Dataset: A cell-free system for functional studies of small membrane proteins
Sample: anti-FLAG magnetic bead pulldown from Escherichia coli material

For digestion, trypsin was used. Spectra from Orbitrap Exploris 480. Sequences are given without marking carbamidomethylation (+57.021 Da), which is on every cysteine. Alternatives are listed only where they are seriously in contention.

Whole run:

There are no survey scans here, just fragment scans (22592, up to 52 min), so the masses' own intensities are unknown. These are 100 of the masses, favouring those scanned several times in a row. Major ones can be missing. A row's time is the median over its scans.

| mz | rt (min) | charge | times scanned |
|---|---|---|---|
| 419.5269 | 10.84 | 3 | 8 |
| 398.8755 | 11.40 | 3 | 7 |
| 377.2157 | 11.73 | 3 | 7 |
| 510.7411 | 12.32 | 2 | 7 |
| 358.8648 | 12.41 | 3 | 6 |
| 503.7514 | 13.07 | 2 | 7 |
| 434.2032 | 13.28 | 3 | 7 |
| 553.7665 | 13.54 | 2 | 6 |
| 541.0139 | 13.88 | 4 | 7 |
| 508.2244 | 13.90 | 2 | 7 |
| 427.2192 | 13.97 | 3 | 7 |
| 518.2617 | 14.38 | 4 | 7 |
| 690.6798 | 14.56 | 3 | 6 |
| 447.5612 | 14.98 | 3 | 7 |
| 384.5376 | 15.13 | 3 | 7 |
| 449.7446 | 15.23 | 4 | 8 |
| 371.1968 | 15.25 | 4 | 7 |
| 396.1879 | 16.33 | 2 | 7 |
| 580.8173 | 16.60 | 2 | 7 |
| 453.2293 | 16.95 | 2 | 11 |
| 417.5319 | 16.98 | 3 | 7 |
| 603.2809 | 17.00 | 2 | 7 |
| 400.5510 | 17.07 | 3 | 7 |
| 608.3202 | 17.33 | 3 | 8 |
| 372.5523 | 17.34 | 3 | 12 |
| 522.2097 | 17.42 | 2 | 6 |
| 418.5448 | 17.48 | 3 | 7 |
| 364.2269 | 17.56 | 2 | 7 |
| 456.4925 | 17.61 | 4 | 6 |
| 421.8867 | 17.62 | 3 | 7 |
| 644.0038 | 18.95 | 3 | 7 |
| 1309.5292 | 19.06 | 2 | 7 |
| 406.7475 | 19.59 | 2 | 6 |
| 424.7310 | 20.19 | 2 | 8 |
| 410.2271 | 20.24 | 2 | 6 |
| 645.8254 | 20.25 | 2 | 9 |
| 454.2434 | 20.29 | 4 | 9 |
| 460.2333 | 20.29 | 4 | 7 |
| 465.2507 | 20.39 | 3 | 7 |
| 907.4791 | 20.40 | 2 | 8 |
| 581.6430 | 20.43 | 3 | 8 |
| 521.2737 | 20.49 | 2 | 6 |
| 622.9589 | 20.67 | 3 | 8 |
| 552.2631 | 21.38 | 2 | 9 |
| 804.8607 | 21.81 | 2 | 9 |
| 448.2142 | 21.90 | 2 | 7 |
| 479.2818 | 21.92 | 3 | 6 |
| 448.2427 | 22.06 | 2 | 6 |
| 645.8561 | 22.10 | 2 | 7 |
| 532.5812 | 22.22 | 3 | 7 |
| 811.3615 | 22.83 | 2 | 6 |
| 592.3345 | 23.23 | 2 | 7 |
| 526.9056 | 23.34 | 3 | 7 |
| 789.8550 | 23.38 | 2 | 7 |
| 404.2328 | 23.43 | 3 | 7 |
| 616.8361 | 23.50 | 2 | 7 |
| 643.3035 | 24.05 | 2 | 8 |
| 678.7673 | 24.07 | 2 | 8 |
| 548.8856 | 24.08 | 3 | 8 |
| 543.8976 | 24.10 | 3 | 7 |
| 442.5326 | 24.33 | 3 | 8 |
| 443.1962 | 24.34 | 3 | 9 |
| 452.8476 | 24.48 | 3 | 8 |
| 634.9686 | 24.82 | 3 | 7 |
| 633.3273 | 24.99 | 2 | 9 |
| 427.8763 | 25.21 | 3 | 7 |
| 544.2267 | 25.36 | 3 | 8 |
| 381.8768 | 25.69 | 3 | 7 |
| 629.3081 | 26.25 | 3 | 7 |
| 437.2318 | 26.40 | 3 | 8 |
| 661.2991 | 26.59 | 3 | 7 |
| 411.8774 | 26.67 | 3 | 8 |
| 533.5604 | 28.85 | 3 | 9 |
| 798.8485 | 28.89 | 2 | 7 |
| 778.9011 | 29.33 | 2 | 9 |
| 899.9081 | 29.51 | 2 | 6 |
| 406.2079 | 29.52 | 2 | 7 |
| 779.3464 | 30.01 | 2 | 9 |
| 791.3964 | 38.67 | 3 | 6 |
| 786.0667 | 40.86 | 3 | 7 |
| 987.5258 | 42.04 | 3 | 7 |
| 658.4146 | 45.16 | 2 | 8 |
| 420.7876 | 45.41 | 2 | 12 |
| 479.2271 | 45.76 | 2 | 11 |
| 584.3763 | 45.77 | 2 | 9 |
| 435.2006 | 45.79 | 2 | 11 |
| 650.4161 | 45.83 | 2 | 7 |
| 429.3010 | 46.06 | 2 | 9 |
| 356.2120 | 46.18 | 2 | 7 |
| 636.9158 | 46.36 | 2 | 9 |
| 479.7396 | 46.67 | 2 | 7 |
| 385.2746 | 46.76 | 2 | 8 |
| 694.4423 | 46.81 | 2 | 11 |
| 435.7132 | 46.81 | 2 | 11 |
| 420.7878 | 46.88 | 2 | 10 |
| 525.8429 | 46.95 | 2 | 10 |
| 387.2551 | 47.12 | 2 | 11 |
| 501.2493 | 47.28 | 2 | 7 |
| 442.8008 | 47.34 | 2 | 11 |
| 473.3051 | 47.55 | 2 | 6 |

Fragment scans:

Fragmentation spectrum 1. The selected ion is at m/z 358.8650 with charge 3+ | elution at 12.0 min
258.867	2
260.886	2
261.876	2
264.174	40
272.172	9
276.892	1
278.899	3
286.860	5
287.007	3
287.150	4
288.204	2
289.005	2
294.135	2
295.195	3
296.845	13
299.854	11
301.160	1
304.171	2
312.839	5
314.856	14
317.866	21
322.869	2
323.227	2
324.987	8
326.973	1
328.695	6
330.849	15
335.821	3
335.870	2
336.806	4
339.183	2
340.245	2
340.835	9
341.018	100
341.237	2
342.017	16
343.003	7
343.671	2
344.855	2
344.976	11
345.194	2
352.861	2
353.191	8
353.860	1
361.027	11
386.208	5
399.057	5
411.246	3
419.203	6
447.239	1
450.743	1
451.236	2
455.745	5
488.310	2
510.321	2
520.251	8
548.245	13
Annotated peaks: y2 +PR at 272.172, y4(2+) +VR at 264.174, y5(2+) +E at 328.695, y6(2+) +D at 386.208, b2 +FR at 304.171, b3 +D at 419.203, b4 +E at 548.245, b7(2+) +VRP at 450.743, y3-17 at 411.246, y4-17 at 510.321, y7-17(2+) at 455.745, b2-17 at 287.150, a4 at 520.251, prec-18(3+) at 352.861, prec-17(3+) at 353.191
Assignment: FRDEVRPR
ID confidence: almost certain
From: Proline--tRNA ligase (proS, P16659)

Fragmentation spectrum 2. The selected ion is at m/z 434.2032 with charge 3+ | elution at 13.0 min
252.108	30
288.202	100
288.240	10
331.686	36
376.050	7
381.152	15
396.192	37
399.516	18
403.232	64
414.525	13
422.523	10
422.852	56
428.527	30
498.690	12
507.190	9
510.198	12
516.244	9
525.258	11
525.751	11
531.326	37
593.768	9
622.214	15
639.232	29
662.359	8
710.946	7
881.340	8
Annotated peaks: y2 +LR at 288.202, y3 +D at 403.232, y4 +K at 531.326, y5 +M at 662.359, y5(2+) at 331.686, y8(2+) +EEE at 525.258, y9(2+) +H at 593.768, y9(3+) at 396.192, b2 +NH at 252.108, b3 +E at 381.152, b4 +E at 510.198, b5 +E at 639.232, y8-18(2+) at 516.244, b5-17 at 622.214, b7-17 at 881.340, b8-17(2+) at 498.690, prec-17(3+) at 428.527
Assignment: NHEEEMKDLR
ID confidence: almost certain
From: Keratin, type I cytoskeletal 10 (KRT10, P13645, Homo sapiens) (or a close relative), a common contaminant

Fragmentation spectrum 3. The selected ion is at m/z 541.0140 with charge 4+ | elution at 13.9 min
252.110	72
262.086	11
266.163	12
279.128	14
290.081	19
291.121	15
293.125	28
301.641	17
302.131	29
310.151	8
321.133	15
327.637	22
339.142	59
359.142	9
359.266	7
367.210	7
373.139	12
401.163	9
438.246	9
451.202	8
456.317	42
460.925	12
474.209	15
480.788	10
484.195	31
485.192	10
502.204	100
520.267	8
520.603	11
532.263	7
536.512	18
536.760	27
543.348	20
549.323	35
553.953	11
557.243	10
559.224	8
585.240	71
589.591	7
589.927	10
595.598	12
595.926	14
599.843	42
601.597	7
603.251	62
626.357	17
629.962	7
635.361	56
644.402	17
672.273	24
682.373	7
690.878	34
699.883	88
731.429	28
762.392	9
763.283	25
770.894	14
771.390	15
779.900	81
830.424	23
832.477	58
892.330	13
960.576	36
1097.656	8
Annotated peaks: y3 +IVK at 359.266, y4 +P at 456.317, y5 +S at 543.348, y6 +T at 644.402, y7 +S at 731.429, y8 +T at 832.477, y9 +K at 960.576, y9(2+) at 480.788, y10(2+) +H at 549.323, y11(2+) +T at 599.843, y12(2+) +A at 635.361, y13(2+) +E at 699.883, y14(2+) +C at 779.900, y14(3+) at 520.267, y15(2+) +T at 830.424, y15(3+) at 553.953, b2 +HN at 252.110, b3 +S at 339.142, b4 +Y at 502.204, b5 +T at 603.251, b5(2+) at 302.131, b6 +C at 763.283, b7 +E at 892.330, b10(3+) +ATH at 401.163, b16(3+) at 601.597, y12-18(2+) at 626.357, y13-18(2+) at 690.878, y14-18(2+) at 770.894, y14-17(2+) at 771.390, b3-18 at 321.133, b4-18 at 484.195, b5-18 at 585.240, b5-18(2+) at 293.125, b6-18(2+) at 373.139, a4 at 474.209, prec-18(4+) at 536.512, prec-17(4+) at 536.760, internal-TC at 262.086, internal-HK at 266.163, internal-CE at 290.081, internal-ATH at 310.151, internal-THK at 367.210, internal-ATHK at 438.246, y14(3+) 13C at 520.603
Assignment: HNSYTCEATHKTSTSPIVK
ID confidence: almost certain

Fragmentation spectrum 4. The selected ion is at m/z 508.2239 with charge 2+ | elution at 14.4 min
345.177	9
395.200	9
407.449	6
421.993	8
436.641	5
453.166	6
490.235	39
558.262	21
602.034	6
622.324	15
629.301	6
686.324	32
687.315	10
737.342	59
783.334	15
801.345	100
Annotated peaks: y3 +M[+15.9949]TK at 395.200, y4 +Y at 558.262, y5 +A at 629.301, y6 +G at 686.324, y7 +D at 801.345, y6-64 at 622.324, y7-18 at 783.334
Assignment: DVDGAYM[+15.9949]TK
ID confidence: almost certain
From: Keratin, type II cytoskeletal 1 (KRT1, P04264, Homo sapiens) (or a close relative), a common contaminant

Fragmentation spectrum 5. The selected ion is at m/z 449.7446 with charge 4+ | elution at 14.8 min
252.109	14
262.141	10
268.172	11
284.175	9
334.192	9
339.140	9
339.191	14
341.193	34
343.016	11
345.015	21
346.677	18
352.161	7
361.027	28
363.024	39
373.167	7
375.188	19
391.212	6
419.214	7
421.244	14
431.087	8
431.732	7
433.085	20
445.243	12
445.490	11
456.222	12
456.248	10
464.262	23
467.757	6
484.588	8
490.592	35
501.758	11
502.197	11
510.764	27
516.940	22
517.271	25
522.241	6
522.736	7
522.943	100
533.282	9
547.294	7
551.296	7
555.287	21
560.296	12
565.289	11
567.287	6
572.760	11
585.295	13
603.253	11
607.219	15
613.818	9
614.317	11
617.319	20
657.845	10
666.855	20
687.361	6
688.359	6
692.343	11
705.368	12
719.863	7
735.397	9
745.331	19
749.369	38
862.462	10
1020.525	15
Annotated peaks: y3 +HGK at 341.193, y4 +D at 456.222, y5 +V at 555.287, y6 +H at 692.343, y6(2+) at 346.677, y7 +G at 749.369, y7(2+) at 375.188, y8 +I at 862.462, y8(2+) at 431.732, y10 +GT at 1020.525, y10(2+) at 510.764, y11(2+) +V at 560.296, y12(2+) +N at 617.319, y13(2+) +V at 666.855, y14(3+) +H at 490.592, y15(3+) +P at 522.943, b4 at 464.262, b6(2+) +VN at 339.191, b9(2+) +VGT at 467.757, y10-18(2+) at 501.758, y11-18(2+) at 551.296, y13-18(2+) at 657.845, prec-18(4+) at 445.243, prec-17(4+) at 445.490, internal-HVD at 352.161
Assignment: TKPHVNVGTIGHVDHGK
ID confidence: almost certain
From: Elongation factor Tu (tufA, P0A6N3)
Likely interfering peptide: HNSYTCEATHK, charge 3, m/z 449.86; its peaks: b2 at 252.109, b3 at 339.140, y5 at 585.295, b5 at 603.253, y6 at 745.331

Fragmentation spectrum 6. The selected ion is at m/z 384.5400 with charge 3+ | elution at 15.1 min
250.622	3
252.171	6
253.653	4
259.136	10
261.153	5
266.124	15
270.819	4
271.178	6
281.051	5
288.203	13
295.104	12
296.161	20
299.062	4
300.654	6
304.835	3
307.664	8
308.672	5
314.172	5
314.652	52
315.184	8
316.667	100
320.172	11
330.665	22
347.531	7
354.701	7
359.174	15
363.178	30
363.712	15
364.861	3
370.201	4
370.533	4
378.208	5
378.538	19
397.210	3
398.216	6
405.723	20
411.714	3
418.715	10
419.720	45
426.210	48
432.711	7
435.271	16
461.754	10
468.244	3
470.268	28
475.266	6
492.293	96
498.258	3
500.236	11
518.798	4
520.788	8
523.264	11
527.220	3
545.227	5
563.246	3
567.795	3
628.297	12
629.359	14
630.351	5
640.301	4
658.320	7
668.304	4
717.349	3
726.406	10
Annotated peaks: y2 +LR at 288.203, y3 +F at 435.271, y4 +G at 492.293, y5 +H at 629.359, y5(2+) at 315.184, y6 +P at 726.406, y6(2+) at 363.712, y8(2+) +GR at 470.268, y9(2+) +T at 520.788, y9(3+) at 347.531, b4 at 426.210, b5 +P at 523.264, b6(2+) +H at 330.665, b7 +G at 717.349, b7(2+) at 359.174, b8(2+) +F at 432.711, y2-17 at 271.178, y4-17 at 475.266, y8-17(2+) at 461.754, a4 at 398.216, prec-18(3+) at 378.538
Assignment: [-17.0265]-QTGRPHGFLR
ID confidence: almost certain
From: Small ribosomal subunit protein uS14 (rpsN, P0AG61)

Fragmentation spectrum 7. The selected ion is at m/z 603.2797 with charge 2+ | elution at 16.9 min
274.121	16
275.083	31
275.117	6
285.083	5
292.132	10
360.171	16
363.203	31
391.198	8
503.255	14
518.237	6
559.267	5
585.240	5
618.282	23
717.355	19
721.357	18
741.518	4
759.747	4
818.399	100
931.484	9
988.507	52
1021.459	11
Annotated peaks: y4 at 503.255, y5 +D at 618.282, y6 +V at 717.355, y7 +T at 818.399, y8 +I at 931.484, y9 +G at 988.507, b3 +GCG at 275.083
Assignment: GCGITVDQAER
ID confidence: almost certain
From: Glycine--tRNA ligase beta subunit (glyS, P00961)

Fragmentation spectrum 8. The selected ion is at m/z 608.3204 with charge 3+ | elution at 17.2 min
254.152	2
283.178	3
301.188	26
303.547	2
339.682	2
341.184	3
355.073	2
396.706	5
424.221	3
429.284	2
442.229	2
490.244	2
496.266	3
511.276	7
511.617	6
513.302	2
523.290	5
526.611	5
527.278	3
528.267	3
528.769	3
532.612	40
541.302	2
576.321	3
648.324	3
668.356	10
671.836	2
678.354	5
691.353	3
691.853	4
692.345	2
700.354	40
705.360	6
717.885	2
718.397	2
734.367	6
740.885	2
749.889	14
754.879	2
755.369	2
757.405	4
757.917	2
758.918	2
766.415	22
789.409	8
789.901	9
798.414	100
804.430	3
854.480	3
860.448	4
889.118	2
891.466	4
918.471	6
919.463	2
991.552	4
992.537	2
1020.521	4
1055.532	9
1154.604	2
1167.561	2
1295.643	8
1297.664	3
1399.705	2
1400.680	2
Annotated peaks: y3 +PGK at 301.188, y4 +K at 429.284, y5 +M[+15.9949] at 576.321, y6 +E at 705.360, y7 +V at 804.430, y8 +N at 918.471, y9 +H at 1055.532, y9(2+) at 528.267, y10 +V at 1154.604, y12(2+) +ST at 671.836, y13 +G at 1399.705, y13(2+) at 700.354, y14(2+) +V at 749.889, y15(2+) +P at 798.414, y15(3+) at 532.612, y3-18 at 283.178, y8-64 at 854.480, y13-64(2+) at 668.356, y13-18(2+) at 691.353, y14-64(2+) at 717.885, y14-18(2+) at 740.885, y15-64(2+) at 766.415, y15-18(2+) at 789.409, y15-17(2+) at 789.901, internal-PVG at 254.152, internal-PVGS at 341.184, internal-PVGST at 442.229, internal-PVGSTV at 541.302, y9(2+) 13C at 528.769, y13-18(2+) 13C at 691.853
Assignment: NIPVGSTVHNVEM[+15.9949]KPGK
ID confidence: almost certain
From: Large ribosomal subunit protein uL2 (rplB, P60424)

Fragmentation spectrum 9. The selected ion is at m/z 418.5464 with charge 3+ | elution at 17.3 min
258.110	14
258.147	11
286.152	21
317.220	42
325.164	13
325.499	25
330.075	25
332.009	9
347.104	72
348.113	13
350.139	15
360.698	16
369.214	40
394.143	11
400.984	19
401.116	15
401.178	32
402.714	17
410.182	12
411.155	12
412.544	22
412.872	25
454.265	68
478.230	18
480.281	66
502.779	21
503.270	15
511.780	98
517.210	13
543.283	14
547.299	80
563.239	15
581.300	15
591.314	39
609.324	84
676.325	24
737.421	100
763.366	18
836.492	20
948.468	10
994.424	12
Annotated peaks: y3 +GIK at 317.220, y4 +Y at 480.281, y5 +E at 609.324, y6 +K at 737.421, y6(2+) at 369.214, y7 +V at 836.492, y8(2+) +A at 454.265, y9(2+) +D at 511.780, y10(2+) +A at 547.299, b3 +CAD at 347.104, b5 +AV at 517.210, b9 at 994.424, y5-18 at 591.314, y6-17(2+) at 360.698, y9-18(2+) at 502.779, y9-17(2+) at 503.270, prec-18(3+) at 412.544, prec-17(3+) at 412.872, internal-ADA at 258.110, internal-KE at 258.147, internal-KEYG at 478.230
Assignment: CADAVKEYGIK
ID confidence: almost certain
From: Small ribosomal subunit protein uS11 (rpsK, P0A7S1)

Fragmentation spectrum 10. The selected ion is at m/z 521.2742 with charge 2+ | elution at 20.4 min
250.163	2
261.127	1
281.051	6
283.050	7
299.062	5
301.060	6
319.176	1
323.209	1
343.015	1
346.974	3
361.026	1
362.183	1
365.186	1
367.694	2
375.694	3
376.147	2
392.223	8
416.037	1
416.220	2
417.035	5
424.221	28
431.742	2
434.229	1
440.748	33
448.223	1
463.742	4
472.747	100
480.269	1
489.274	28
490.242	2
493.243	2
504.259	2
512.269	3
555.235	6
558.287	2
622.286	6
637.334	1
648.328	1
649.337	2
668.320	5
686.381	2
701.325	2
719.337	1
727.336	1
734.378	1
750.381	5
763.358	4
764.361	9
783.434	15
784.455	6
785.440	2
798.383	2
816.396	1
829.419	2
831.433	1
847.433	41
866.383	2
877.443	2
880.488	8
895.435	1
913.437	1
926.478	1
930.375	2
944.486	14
Annotated peaks: y3 +M[+15.9949]AK at 365.186, y4 +Q at 493.243, y5 +E at 622.286, y6 +K at 750.381, y6(2+) at 375.694, y7 +P at 847.433, y7(2+) at 424.221, y8 +P at 944.486, y8(2+) at 472.747, b8 at 895.435, b8(2+) at 448.223, y5-64 at 558.287, y6-64 at 686.381, y7-64 at 783.434, y7-18 at 829.419, y7-64(2+) at 392.223, y8-64 at 880.488, y8-18 at 926.478, y8-64(2+) at 440.748, y8-18(2+) at 463.742, b8-64 at 831.433, prec-64(2+) at 489.274, prec-18(2+) at 512.269, internal-PPK at 323.209, internal-PKEQM[+15.9949]A at 701.325
Assignment: PPPKEQM[+15.9949]AK
ID confidence: almost certain

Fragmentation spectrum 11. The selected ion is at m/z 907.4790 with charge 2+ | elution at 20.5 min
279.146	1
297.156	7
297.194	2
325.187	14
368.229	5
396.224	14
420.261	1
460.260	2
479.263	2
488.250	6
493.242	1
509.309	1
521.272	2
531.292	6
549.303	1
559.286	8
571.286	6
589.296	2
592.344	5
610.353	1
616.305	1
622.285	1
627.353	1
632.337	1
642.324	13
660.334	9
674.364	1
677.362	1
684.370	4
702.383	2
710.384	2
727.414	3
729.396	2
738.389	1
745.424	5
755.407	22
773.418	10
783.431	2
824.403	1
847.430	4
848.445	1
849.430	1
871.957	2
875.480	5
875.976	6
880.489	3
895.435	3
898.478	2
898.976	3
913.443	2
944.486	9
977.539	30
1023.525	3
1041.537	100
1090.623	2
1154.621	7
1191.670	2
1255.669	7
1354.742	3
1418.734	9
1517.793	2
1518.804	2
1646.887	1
Relative to scan 10, this peptide measures about 772.41 Da heavier. Shared peaks include scan 10's y4, y5, y7 and y8.
Annotated peaks: y4 at 493.242, y5 +E at 622.285, y7 +PK at 847.430, y8 +P at 944.486, y9 +P at 1041.537, y9(2+) at 521.272, y10 +I at 1154.621, y11 +T at 1255.669, y12 +Y at 1418.734, y13 +V at 1517.793, y15(2+) +PQ at 871.957, b3 +APQ at 297.156, b4 +V at 396.224, b5 +Y at 559.286, b6 +T at 660.334, b7 +I at 773.418, y7-64 at 783.431, y8-64 at 880.489, y9-64 at 977.539, y9-18 at 1023.525, y10-64 at 1090.623, y11-64 at 1191.670, y12-64 at 1354.742, b3-18 at 279.146, b6-18 at 642.324, b7-18 at 755.407, a4 at 368.229, a5 at 531.292, a6 at 632.337, a7 at 745.424, prec-64(2+) at 875.480, prec-18(2+) at 898.478, internal-PQV at 325.187, internal-PPPK at 420.261, internal-PQVY at 488.250, internal-PPPKE at 549.303, internal-PQVYT at 589.296, internal-PPPKEQ at 677.362, internal-PQVYTI at 702.383, prec-64(2+) 13C at 875.976, prec-18(2+) 13C at 898.976, y13 13C at 1518.804
Assignment: APQVYTIPPPKEQM[+15.9949]AK
ID confidence: almost certain

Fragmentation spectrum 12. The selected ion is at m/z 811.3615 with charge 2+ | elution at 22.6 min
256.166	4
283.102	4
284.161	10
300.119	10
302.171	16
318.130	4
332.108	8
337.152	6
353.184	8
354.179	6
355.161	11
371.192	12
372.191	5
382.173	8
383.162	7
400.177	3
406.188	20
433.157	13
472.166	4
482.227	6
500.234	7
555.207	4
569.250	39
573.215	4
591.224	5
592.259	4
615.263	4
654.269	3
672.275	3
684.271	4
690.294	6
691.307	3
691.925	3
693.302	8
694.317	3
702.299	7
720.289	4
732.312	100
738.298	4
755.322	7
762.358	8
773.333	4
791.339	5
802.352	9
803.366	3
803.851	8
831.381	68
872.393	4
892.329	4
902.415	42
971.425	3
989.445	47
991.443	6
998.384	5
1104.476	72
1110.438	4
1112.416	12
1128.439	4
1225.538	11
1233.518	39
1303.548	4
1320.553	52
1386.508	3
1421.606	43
Annotated peaks: y3 +CAR at 406.188, y4 +Y at 569.250, y5 +Y at 732.312, y6 +V at 831.381, y7 +A at 902.415, y8 +S at 989.445, y9 +D at 1104.476, y10 +E at 1233.518, y11 +S at 1320.553, y12 +T at 1421.606, b3 +SLT at 302.171, b8 at 791.339, b3-18 at 284.161, b4-18 at 371.192, b5-18 at 500.234, b6-18 at 615.263, b7-18 at 702.299, b8-18 at 773.333, b9-18 at 872.393, prec-18(2+) at 802.352, internal-TSE-18 at 300.119, internal-TSE at 318.130, internal-SED at 332.108, internal-TSED at 433.157
Assignment: SLTSEDSAVYYCAR
ID confidence: almost certain

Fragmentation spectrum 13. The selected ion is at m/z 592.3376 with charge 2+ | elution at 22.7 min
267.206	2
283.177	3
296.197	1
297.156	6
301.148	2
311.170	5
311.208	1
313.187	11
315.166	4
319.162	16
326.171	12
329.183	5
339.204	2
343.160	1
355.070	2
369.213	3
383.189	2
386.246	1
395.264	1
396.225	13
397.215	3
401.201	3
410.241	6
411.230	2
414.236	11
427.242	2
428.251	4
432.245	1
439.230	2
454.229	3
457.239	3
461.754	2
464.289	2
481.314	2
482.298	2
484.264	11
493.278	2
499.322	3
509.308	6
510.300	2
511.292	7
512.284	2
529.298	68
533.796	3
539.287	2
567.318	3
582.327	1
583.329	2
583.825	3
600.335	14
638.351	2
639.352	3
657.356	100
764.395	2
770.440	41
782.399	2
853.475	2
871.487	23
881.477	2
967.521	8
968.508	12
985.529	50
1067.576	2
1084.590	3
Annotated peaks: y3 +DGK at 319.162, y4 +I at 432.245, y5 +P at 529.298, y6 +A at 600.335, y7 +G at 657.356, y7(2+) at 329.183, y8 +L at 770.440, y9 +T at 871.487, y10 +N at 985.529, y11 +V at 1084.590, b3 +VVN at 313.187, b4 +T at 414.236, y3-18 at 301.148, y5-18 at 511.292, y6-18 at 582.327, y7-18 at 639.352, y9-18 at 853.475, y9-18(2+) at 427.242, y10-18 at 967.521, y10-17 at 968.508, y10-18(2+) at 484.264, y11-17 at 1067.576, y11-18(2+) at 533.796, b4-18 at 396.225, b5-18 at 509.308, b6-17 at 567.318, b7-17 at 638.351, prec-18(2+) at 583.329, prec-17(2+) at 583.825, internal-VNT-18 at 297.156, internal-VNT at 315.166, internal-PID at 326.171, internal-LGAP at 339.204, internal-VNTL at 428.251
Assignment: VVNTLGAPIDGK
ID confidence: almost certain
From: ATP synthase subunit alpha (atpA, P0ABB2)

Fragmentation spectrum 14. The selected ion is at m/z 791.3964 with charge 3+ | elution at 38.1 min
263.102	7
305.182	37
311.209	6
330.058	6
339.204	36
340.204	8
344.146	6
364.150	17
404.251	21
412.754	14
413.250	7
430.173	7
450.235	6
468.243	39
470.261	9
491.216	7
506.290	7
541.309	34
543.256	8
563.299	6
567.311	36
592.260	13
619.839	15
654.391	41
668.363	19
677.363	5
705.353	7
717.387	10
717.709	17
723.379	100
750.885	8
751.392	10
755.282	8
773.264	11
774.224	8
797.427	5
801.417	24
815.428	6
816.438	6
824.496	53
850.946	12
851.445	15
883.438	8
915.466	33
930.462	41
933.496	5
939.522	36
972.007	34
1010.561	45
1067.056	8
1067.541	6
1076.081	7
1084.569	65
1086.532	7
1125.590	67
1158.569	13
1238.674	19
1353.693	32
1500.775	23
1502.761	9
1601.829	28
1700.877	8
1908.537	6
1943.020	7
Annotated peaks: y3 +SAK at 305.182, y4 +V at 404.251, y5 +H at 541.309, y6 +L at 654.391, y8 +GI at 824.496, y8(2+) at 412.754, y9 +D at 939.522, y9(2+) at 470.261, y10 +A at 1010.561, y11 +D at 1125.590, y11(2+) at 563.299, y12 +I at 1238.674, y12(2+) at 619.839, y13 +D at 1353.693, y13(2+) at 677.363, y14 +F at 1500.775, y14(2+) at 750.885, y15 +T at 1601.829, y15(2+) at 801.417, y16 +V at 1700.877, y16(2+) at 850.946, y17(2+) +E at 915.466, y18 +I at 1943.020, y18(2+) at 972.007, y20(2+) +PQ at 1084.569, y20(3+) at 723.379, b4 at 430.173, b5 +I at 543.256, internal-FD at 263.102, internal-PQI at 339.204, internal-DID at 344.146, internal-TFD at 364.150, internal-PQIE at 468.243, internal-FDID at 491.216, internal-PQIEV at 567.311, internal-PQIEVT at 668.363, y14(2+) 13C at 751.392, y16(2+) 13C at 851.445
Assignment: GM[+15.9949]PQIEVTFDIDADGILHVSAK
ID confidence: almost certain
From: Chaperone protein DnaK (dnaK, P0A6Z0)

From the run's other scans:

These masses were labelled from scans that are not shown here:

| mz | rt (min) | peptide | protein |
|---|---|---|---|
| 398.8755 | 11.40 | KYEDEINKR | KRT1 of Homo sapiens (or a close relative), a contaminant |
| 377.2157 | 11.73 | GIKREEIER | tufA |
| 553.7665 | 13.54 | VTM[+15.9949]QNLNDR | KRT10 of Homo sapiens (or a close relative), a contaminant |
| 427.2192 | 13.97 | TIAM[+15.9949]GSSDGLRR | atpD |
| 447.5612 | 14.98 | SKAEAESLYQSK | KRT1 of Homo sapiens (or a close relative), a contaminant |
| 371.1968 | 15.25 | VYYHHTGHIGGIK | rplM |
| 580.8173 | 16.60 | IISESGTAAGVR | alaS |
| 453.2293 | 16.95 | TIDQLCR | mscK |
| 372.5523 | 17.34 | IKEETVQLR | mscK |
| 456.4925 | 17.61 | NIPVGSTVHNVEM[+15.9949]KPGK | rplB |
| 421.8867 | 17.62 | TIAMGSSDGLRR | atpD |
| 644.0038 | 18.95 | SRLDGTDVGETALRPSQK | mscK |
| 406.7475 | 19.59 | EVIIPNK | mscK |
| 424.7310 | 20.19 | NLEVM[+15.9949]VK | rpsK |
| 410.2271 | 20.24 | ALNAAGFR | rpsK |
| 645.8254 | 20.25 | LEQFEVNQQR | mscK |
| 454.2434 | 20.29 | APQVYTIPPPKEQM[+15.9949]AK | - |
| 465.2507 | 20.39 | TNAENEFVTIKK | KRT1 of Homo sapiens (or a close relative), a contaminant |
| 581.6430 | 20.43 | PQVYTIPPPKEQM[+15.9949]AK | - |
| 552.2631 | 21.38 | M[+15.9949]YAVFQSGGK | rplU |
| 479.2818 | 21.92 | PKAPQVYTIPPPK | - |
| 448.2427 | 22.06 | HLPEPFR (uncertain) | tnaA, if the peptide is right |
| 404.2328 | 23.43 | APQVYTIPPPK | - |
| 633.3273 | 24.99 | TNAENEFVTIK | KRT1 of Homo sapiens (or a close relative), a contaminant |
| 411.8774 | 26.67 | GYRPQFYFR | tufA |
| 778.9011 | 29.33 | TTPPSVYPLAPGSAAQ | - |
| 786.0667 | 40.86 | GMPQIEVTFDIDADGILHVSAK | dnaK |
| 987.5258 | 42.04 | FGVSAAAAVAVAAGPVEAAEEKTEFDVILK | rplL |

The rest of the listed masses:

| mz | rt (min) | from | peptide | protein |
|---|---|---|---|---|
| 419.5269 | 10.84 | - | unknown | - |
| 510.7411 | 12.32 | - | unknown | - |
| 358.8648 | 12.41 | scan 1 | FRDEVRPR | proS |
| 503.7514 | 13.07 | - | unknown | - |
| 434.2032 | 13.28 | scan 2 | NHEEEMKDLR | KRT10 of Homo sapiens (or a close relative), a contaminant |
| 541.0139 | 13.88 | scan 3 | HNSYTCEATHKTSTSPIVK | - |
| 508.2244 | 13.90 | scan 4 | DVDGAYM[+15.9949]TK | KRT1 of Homo sapiens (or a close relative), a contaminant |
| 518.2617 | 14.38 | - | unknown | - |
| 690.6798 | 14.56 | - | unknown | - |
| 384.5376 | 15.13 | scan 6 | [-17.0265]-QTGRPHGFLR | rpsN |
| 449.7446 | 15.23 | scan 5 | TKPHVNVGTIGHVDHGK | tufA |
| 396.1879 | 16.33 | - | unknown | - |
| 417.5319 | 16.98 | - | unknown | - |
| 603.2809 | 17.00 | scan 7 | GCGITVDQAER | glyS |
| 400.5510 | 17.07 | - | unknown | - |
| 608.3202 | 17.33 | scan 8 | NIPVGSTVHNVEM[+15.9949]KPGK | rplB |
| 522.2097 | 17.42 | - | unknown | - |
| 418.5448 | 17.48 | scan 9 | CADAVKEYGIK | rpsK |
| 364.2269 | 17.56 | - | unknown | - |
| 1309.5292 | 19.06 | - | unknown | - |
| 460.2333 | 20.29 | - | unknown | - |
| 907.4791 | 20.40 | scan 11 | APQVYTIPPPKEQM[+15.9949]AK | - |
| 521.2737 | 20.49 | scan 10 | PPPKEQM[+15.9949]AK | - |
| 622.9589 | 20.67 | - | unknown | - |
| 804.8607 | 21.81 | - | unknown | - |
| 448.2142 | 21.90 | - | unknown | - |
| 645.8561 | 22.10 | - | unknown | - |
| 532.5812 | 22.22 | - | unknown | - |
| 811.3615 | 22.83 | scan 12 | SLTSEDSAVYYCAR | - |
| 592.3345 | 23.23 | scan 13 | VVNTLGAPIDGK | atpA |
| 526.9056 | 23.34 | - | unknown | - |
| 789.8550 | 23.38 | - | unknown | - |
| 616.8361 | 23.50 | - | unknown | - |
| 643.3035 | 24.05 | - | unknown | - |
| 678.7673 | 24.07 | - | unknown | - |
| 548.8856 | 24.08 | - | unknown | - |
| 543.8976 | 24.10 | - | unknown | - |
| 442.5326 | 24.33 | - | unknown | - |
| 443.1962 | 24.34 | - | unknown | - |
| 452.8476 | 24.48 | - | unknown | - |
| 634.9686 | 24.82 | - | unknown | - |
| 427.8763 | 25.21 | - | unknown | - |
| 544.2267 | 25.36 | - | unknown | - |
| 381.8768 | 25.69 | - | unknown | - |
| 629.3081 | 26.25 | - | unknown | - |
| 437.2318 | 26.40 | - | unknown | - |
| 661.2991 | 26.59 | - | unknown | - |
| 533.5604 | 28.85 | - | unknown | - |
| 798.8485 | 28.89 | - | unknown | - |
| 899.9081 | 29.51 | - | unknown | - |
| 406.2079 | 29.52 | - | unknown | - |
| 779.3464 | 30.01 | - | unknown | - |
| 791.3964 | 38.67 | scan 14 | GM[+15.9949]PQIEVTFDIDADGILHVSAK | dnaK |
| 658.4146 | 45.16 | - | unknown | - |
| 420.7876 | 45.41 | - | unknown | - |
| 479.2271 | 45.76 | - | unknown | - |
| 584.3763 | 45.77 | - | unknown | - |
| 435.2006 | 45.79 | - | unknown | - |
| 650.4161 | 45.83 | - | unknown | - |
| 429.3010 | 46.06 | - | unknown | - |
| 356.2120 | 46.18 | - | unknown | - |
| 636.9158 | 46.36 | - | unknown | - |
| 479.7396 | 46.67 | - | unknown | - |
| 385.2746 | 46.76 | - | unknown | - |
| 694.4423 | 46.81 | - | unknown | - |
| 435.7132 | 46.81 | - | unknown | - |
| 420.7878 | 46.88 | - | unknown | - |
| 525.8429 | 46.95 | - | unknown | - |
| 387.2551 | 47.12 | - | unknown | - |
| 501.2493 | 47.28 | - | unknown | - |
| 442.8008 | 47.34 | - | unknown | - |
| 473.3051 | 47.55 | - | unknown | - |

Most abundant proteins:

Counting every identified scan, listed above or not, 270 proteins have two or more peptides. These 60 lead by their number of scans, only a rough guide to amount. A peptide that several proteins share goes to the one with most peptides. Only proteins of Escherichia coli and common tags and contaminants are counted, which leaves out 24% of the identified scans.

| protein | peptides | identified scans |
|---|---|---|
| Trypsin (P00761, Sus scrofa), a common contaminant | 8 | 149 |
| Mechanosensitive channel MscK (mscK, P77338) | 46 | 130 |
| Alanine--tRNA ligase (alaS, P00957) | 39 | 88 |
| Large ribosomal subunit protein uL2 (rplB, P60424) | 25 | 79 |
| Keratin, type II cytoskeletal 1 (KRT1, P04264, Homo sapiens), a common contaminant | 29 | 72 |
| Keratin, type I cytoskeletal 10 (KRT10, P13645, Homo sapiens), a common contaminant | 27 | 68 |
| Elongation factor Tu (tufA, P0A6N3) | 22 | 67 |
| Keratin, type II cytoskeletal 2 epidermal (KRT2, P35908, Homo sapiens), a common contaminant | 20 | 45 |
| Bifunctional aldehyde-alcohol dehydrogenase AdhE (adhE, P0A9Q8) | 19 | 42 |
| ATP synthase subunit beta (atpD, P0ABB6) | 17 | 37 |
| Small ribosomal subunit protein bS20 (rpsT, P0A7U9) | 6 | 37 |
| Small ribosomal subunit protein uS11 (rpsK, P0A7S1) | 9 | 35 |
| Small ribosomal subunit protein uS4 (rpsD, P0A7W0) | 12 | 34 |
| Keratin, type I cytoskeletal 9 (KRT9, P35527, Homo sapiens), a common contaminant | 14 | 31 |
| Pyruvate dehydrogenase E1 component (aceE, P0AFG9) | 24 | 30 |
| Flagellin (fliC, P04949) | 15 | 30 |
| Small ribosomal subunit protein uS2 (rpsB, P0A7V2) | 12 | 29 |
| ATP synthase subunit alpha (atpA, P0ABB2) | 13 | 25 |
| Chaperone protein DnaK (dnaK, P0A6Z0) | 9 | 25 |
| Glycine--tRNA ligase beta subunit (glyS, P00961) | 15 | 23 |
| Tryptophanase (tnaA, Q8XB34) | 14 | 23 |
| Large ribosomal subunit protein uL4 (rplD, P60725) | 9 | 23 |
| Large ribosomal subunit protein bL21 (rplU, P0AG49) | 6 | 23 |
| Chaperonin GroEL (groEL, P0A6F7) | 15 | 22 |
| ATP synthase subunit b (atpF, P0ABA2) | 12 | 21 |
| Keratin, type II cytoskeletal 5 (KRT5, P13647, Homo sapiens), a common contaminant | 16 | 20 |
| Outer membrane porin C (ompC, P06996) | 12 | 20 |
| Elongation factor G (fusA, P0A6N0) | 15 | 19 |
| Glycerol kinase (glpK, P0A6F4) | 15 | 19 |
| Outer membrane protein A (ompA, P0A911) | 12 | 19 |
| Large ribosomal subunit protein uL1 (rplA, P0A7L2) | 9 | 19 |
| Keratin, type I cytoskeletal 14 (KRT14, P02533, Homo sapiens), a common contaminant | 14 | 18 |
| Small ribosomal subunit protein bS6 (rpsF, P0A4D1) | 6 | 18 |
| Phenylalanine--tRNA ligase beta subunit (pheT, Q8XE32) | 13 | 17 |
| Albumin (ALB, P02769, Bos taurus), a common contaminant | 10 | 17 |
| Large ribosomal subunit protein uL5 (rplE, P62401) | 10 | 16 |
| Large ribosomal subunit protein bL12 (rplL, P0A7K4) | 6 | 16 |
| Large ribosomal subunit protein uL13 (rplM, P0AA12) | 5 | 16 |
| Small ribosomal subunit protein uS12 (rpsL, P0A7S5) | 9 | 15 |
| Large ribosomal subunit protein bL28 (rpmB, P0A7M4) | 5 | 15 |
| Major outer membrane lipoprotein Lpp (lpp, P69778) | 2 | 15 |
| Multidrug efflux pump subunit AcrB (acrB, P31224) | 10 | 14 |
| Proline--tRNA ligase (proS, P16659) | 8 | 14 |
| Large ribosomal subunit protein uL15 (rplO, P02413) | 8 | 14 |
| NADH-quinone oxidoreductase subunit I (nuoI, P0AFD8) | 6 | 14 |
| Large ribosomal subunit protein bL25 (rplY, P68919) | 6 | 14 |
| CDP-diacylglycerol--serine O-phosphatidyltransferase PssA (pssA, P23830) | 10 | 13 |
| Asparagine--tRNA ligase (asnS, P0A8M0) | 8 | 13 |
| Translation initiation factor IF-2 (infB, P0A706) | 11 | 12 |
| Outer membrane protein assembly factor BamA (bamA, P0A942) | 11 | 12 |
| Dihydrolipoyllysine-residue acetyltransferase component of pyruvate dehydrogenase complex (aceF, P06959) | 10 | 12 |
| Methyl-accepting chemotaxis protein II (tar, P07017) | 10 | 12 |
| Large ribosomal subunit protein uL24 (rplX, P60625) | 8 | 12 |
| Small ribosomal subunit protein bS21 (rpsU, P68681) | 8 | 12 |
| Small ribosomal subunit protein uS14 (rpsN, P0AG61) | 4 | 12 |
| Threonine--tRNA ligase (thrS, Q8XE27) | 10 | 11 |
| Formate acetyltransferase 1 (pflB, P09373) | 9 | 11 |
| Small ribosomal subunit protein uS5 (rpsE, P0A7W3) | 8 | 11 |
| Large ribosomal subunit protein bL9 (rplI, P0A7R3) | 8 | 11 |
| Large ribosomal subunit protein uL3 (rplC, P60440) | 6 | 11 |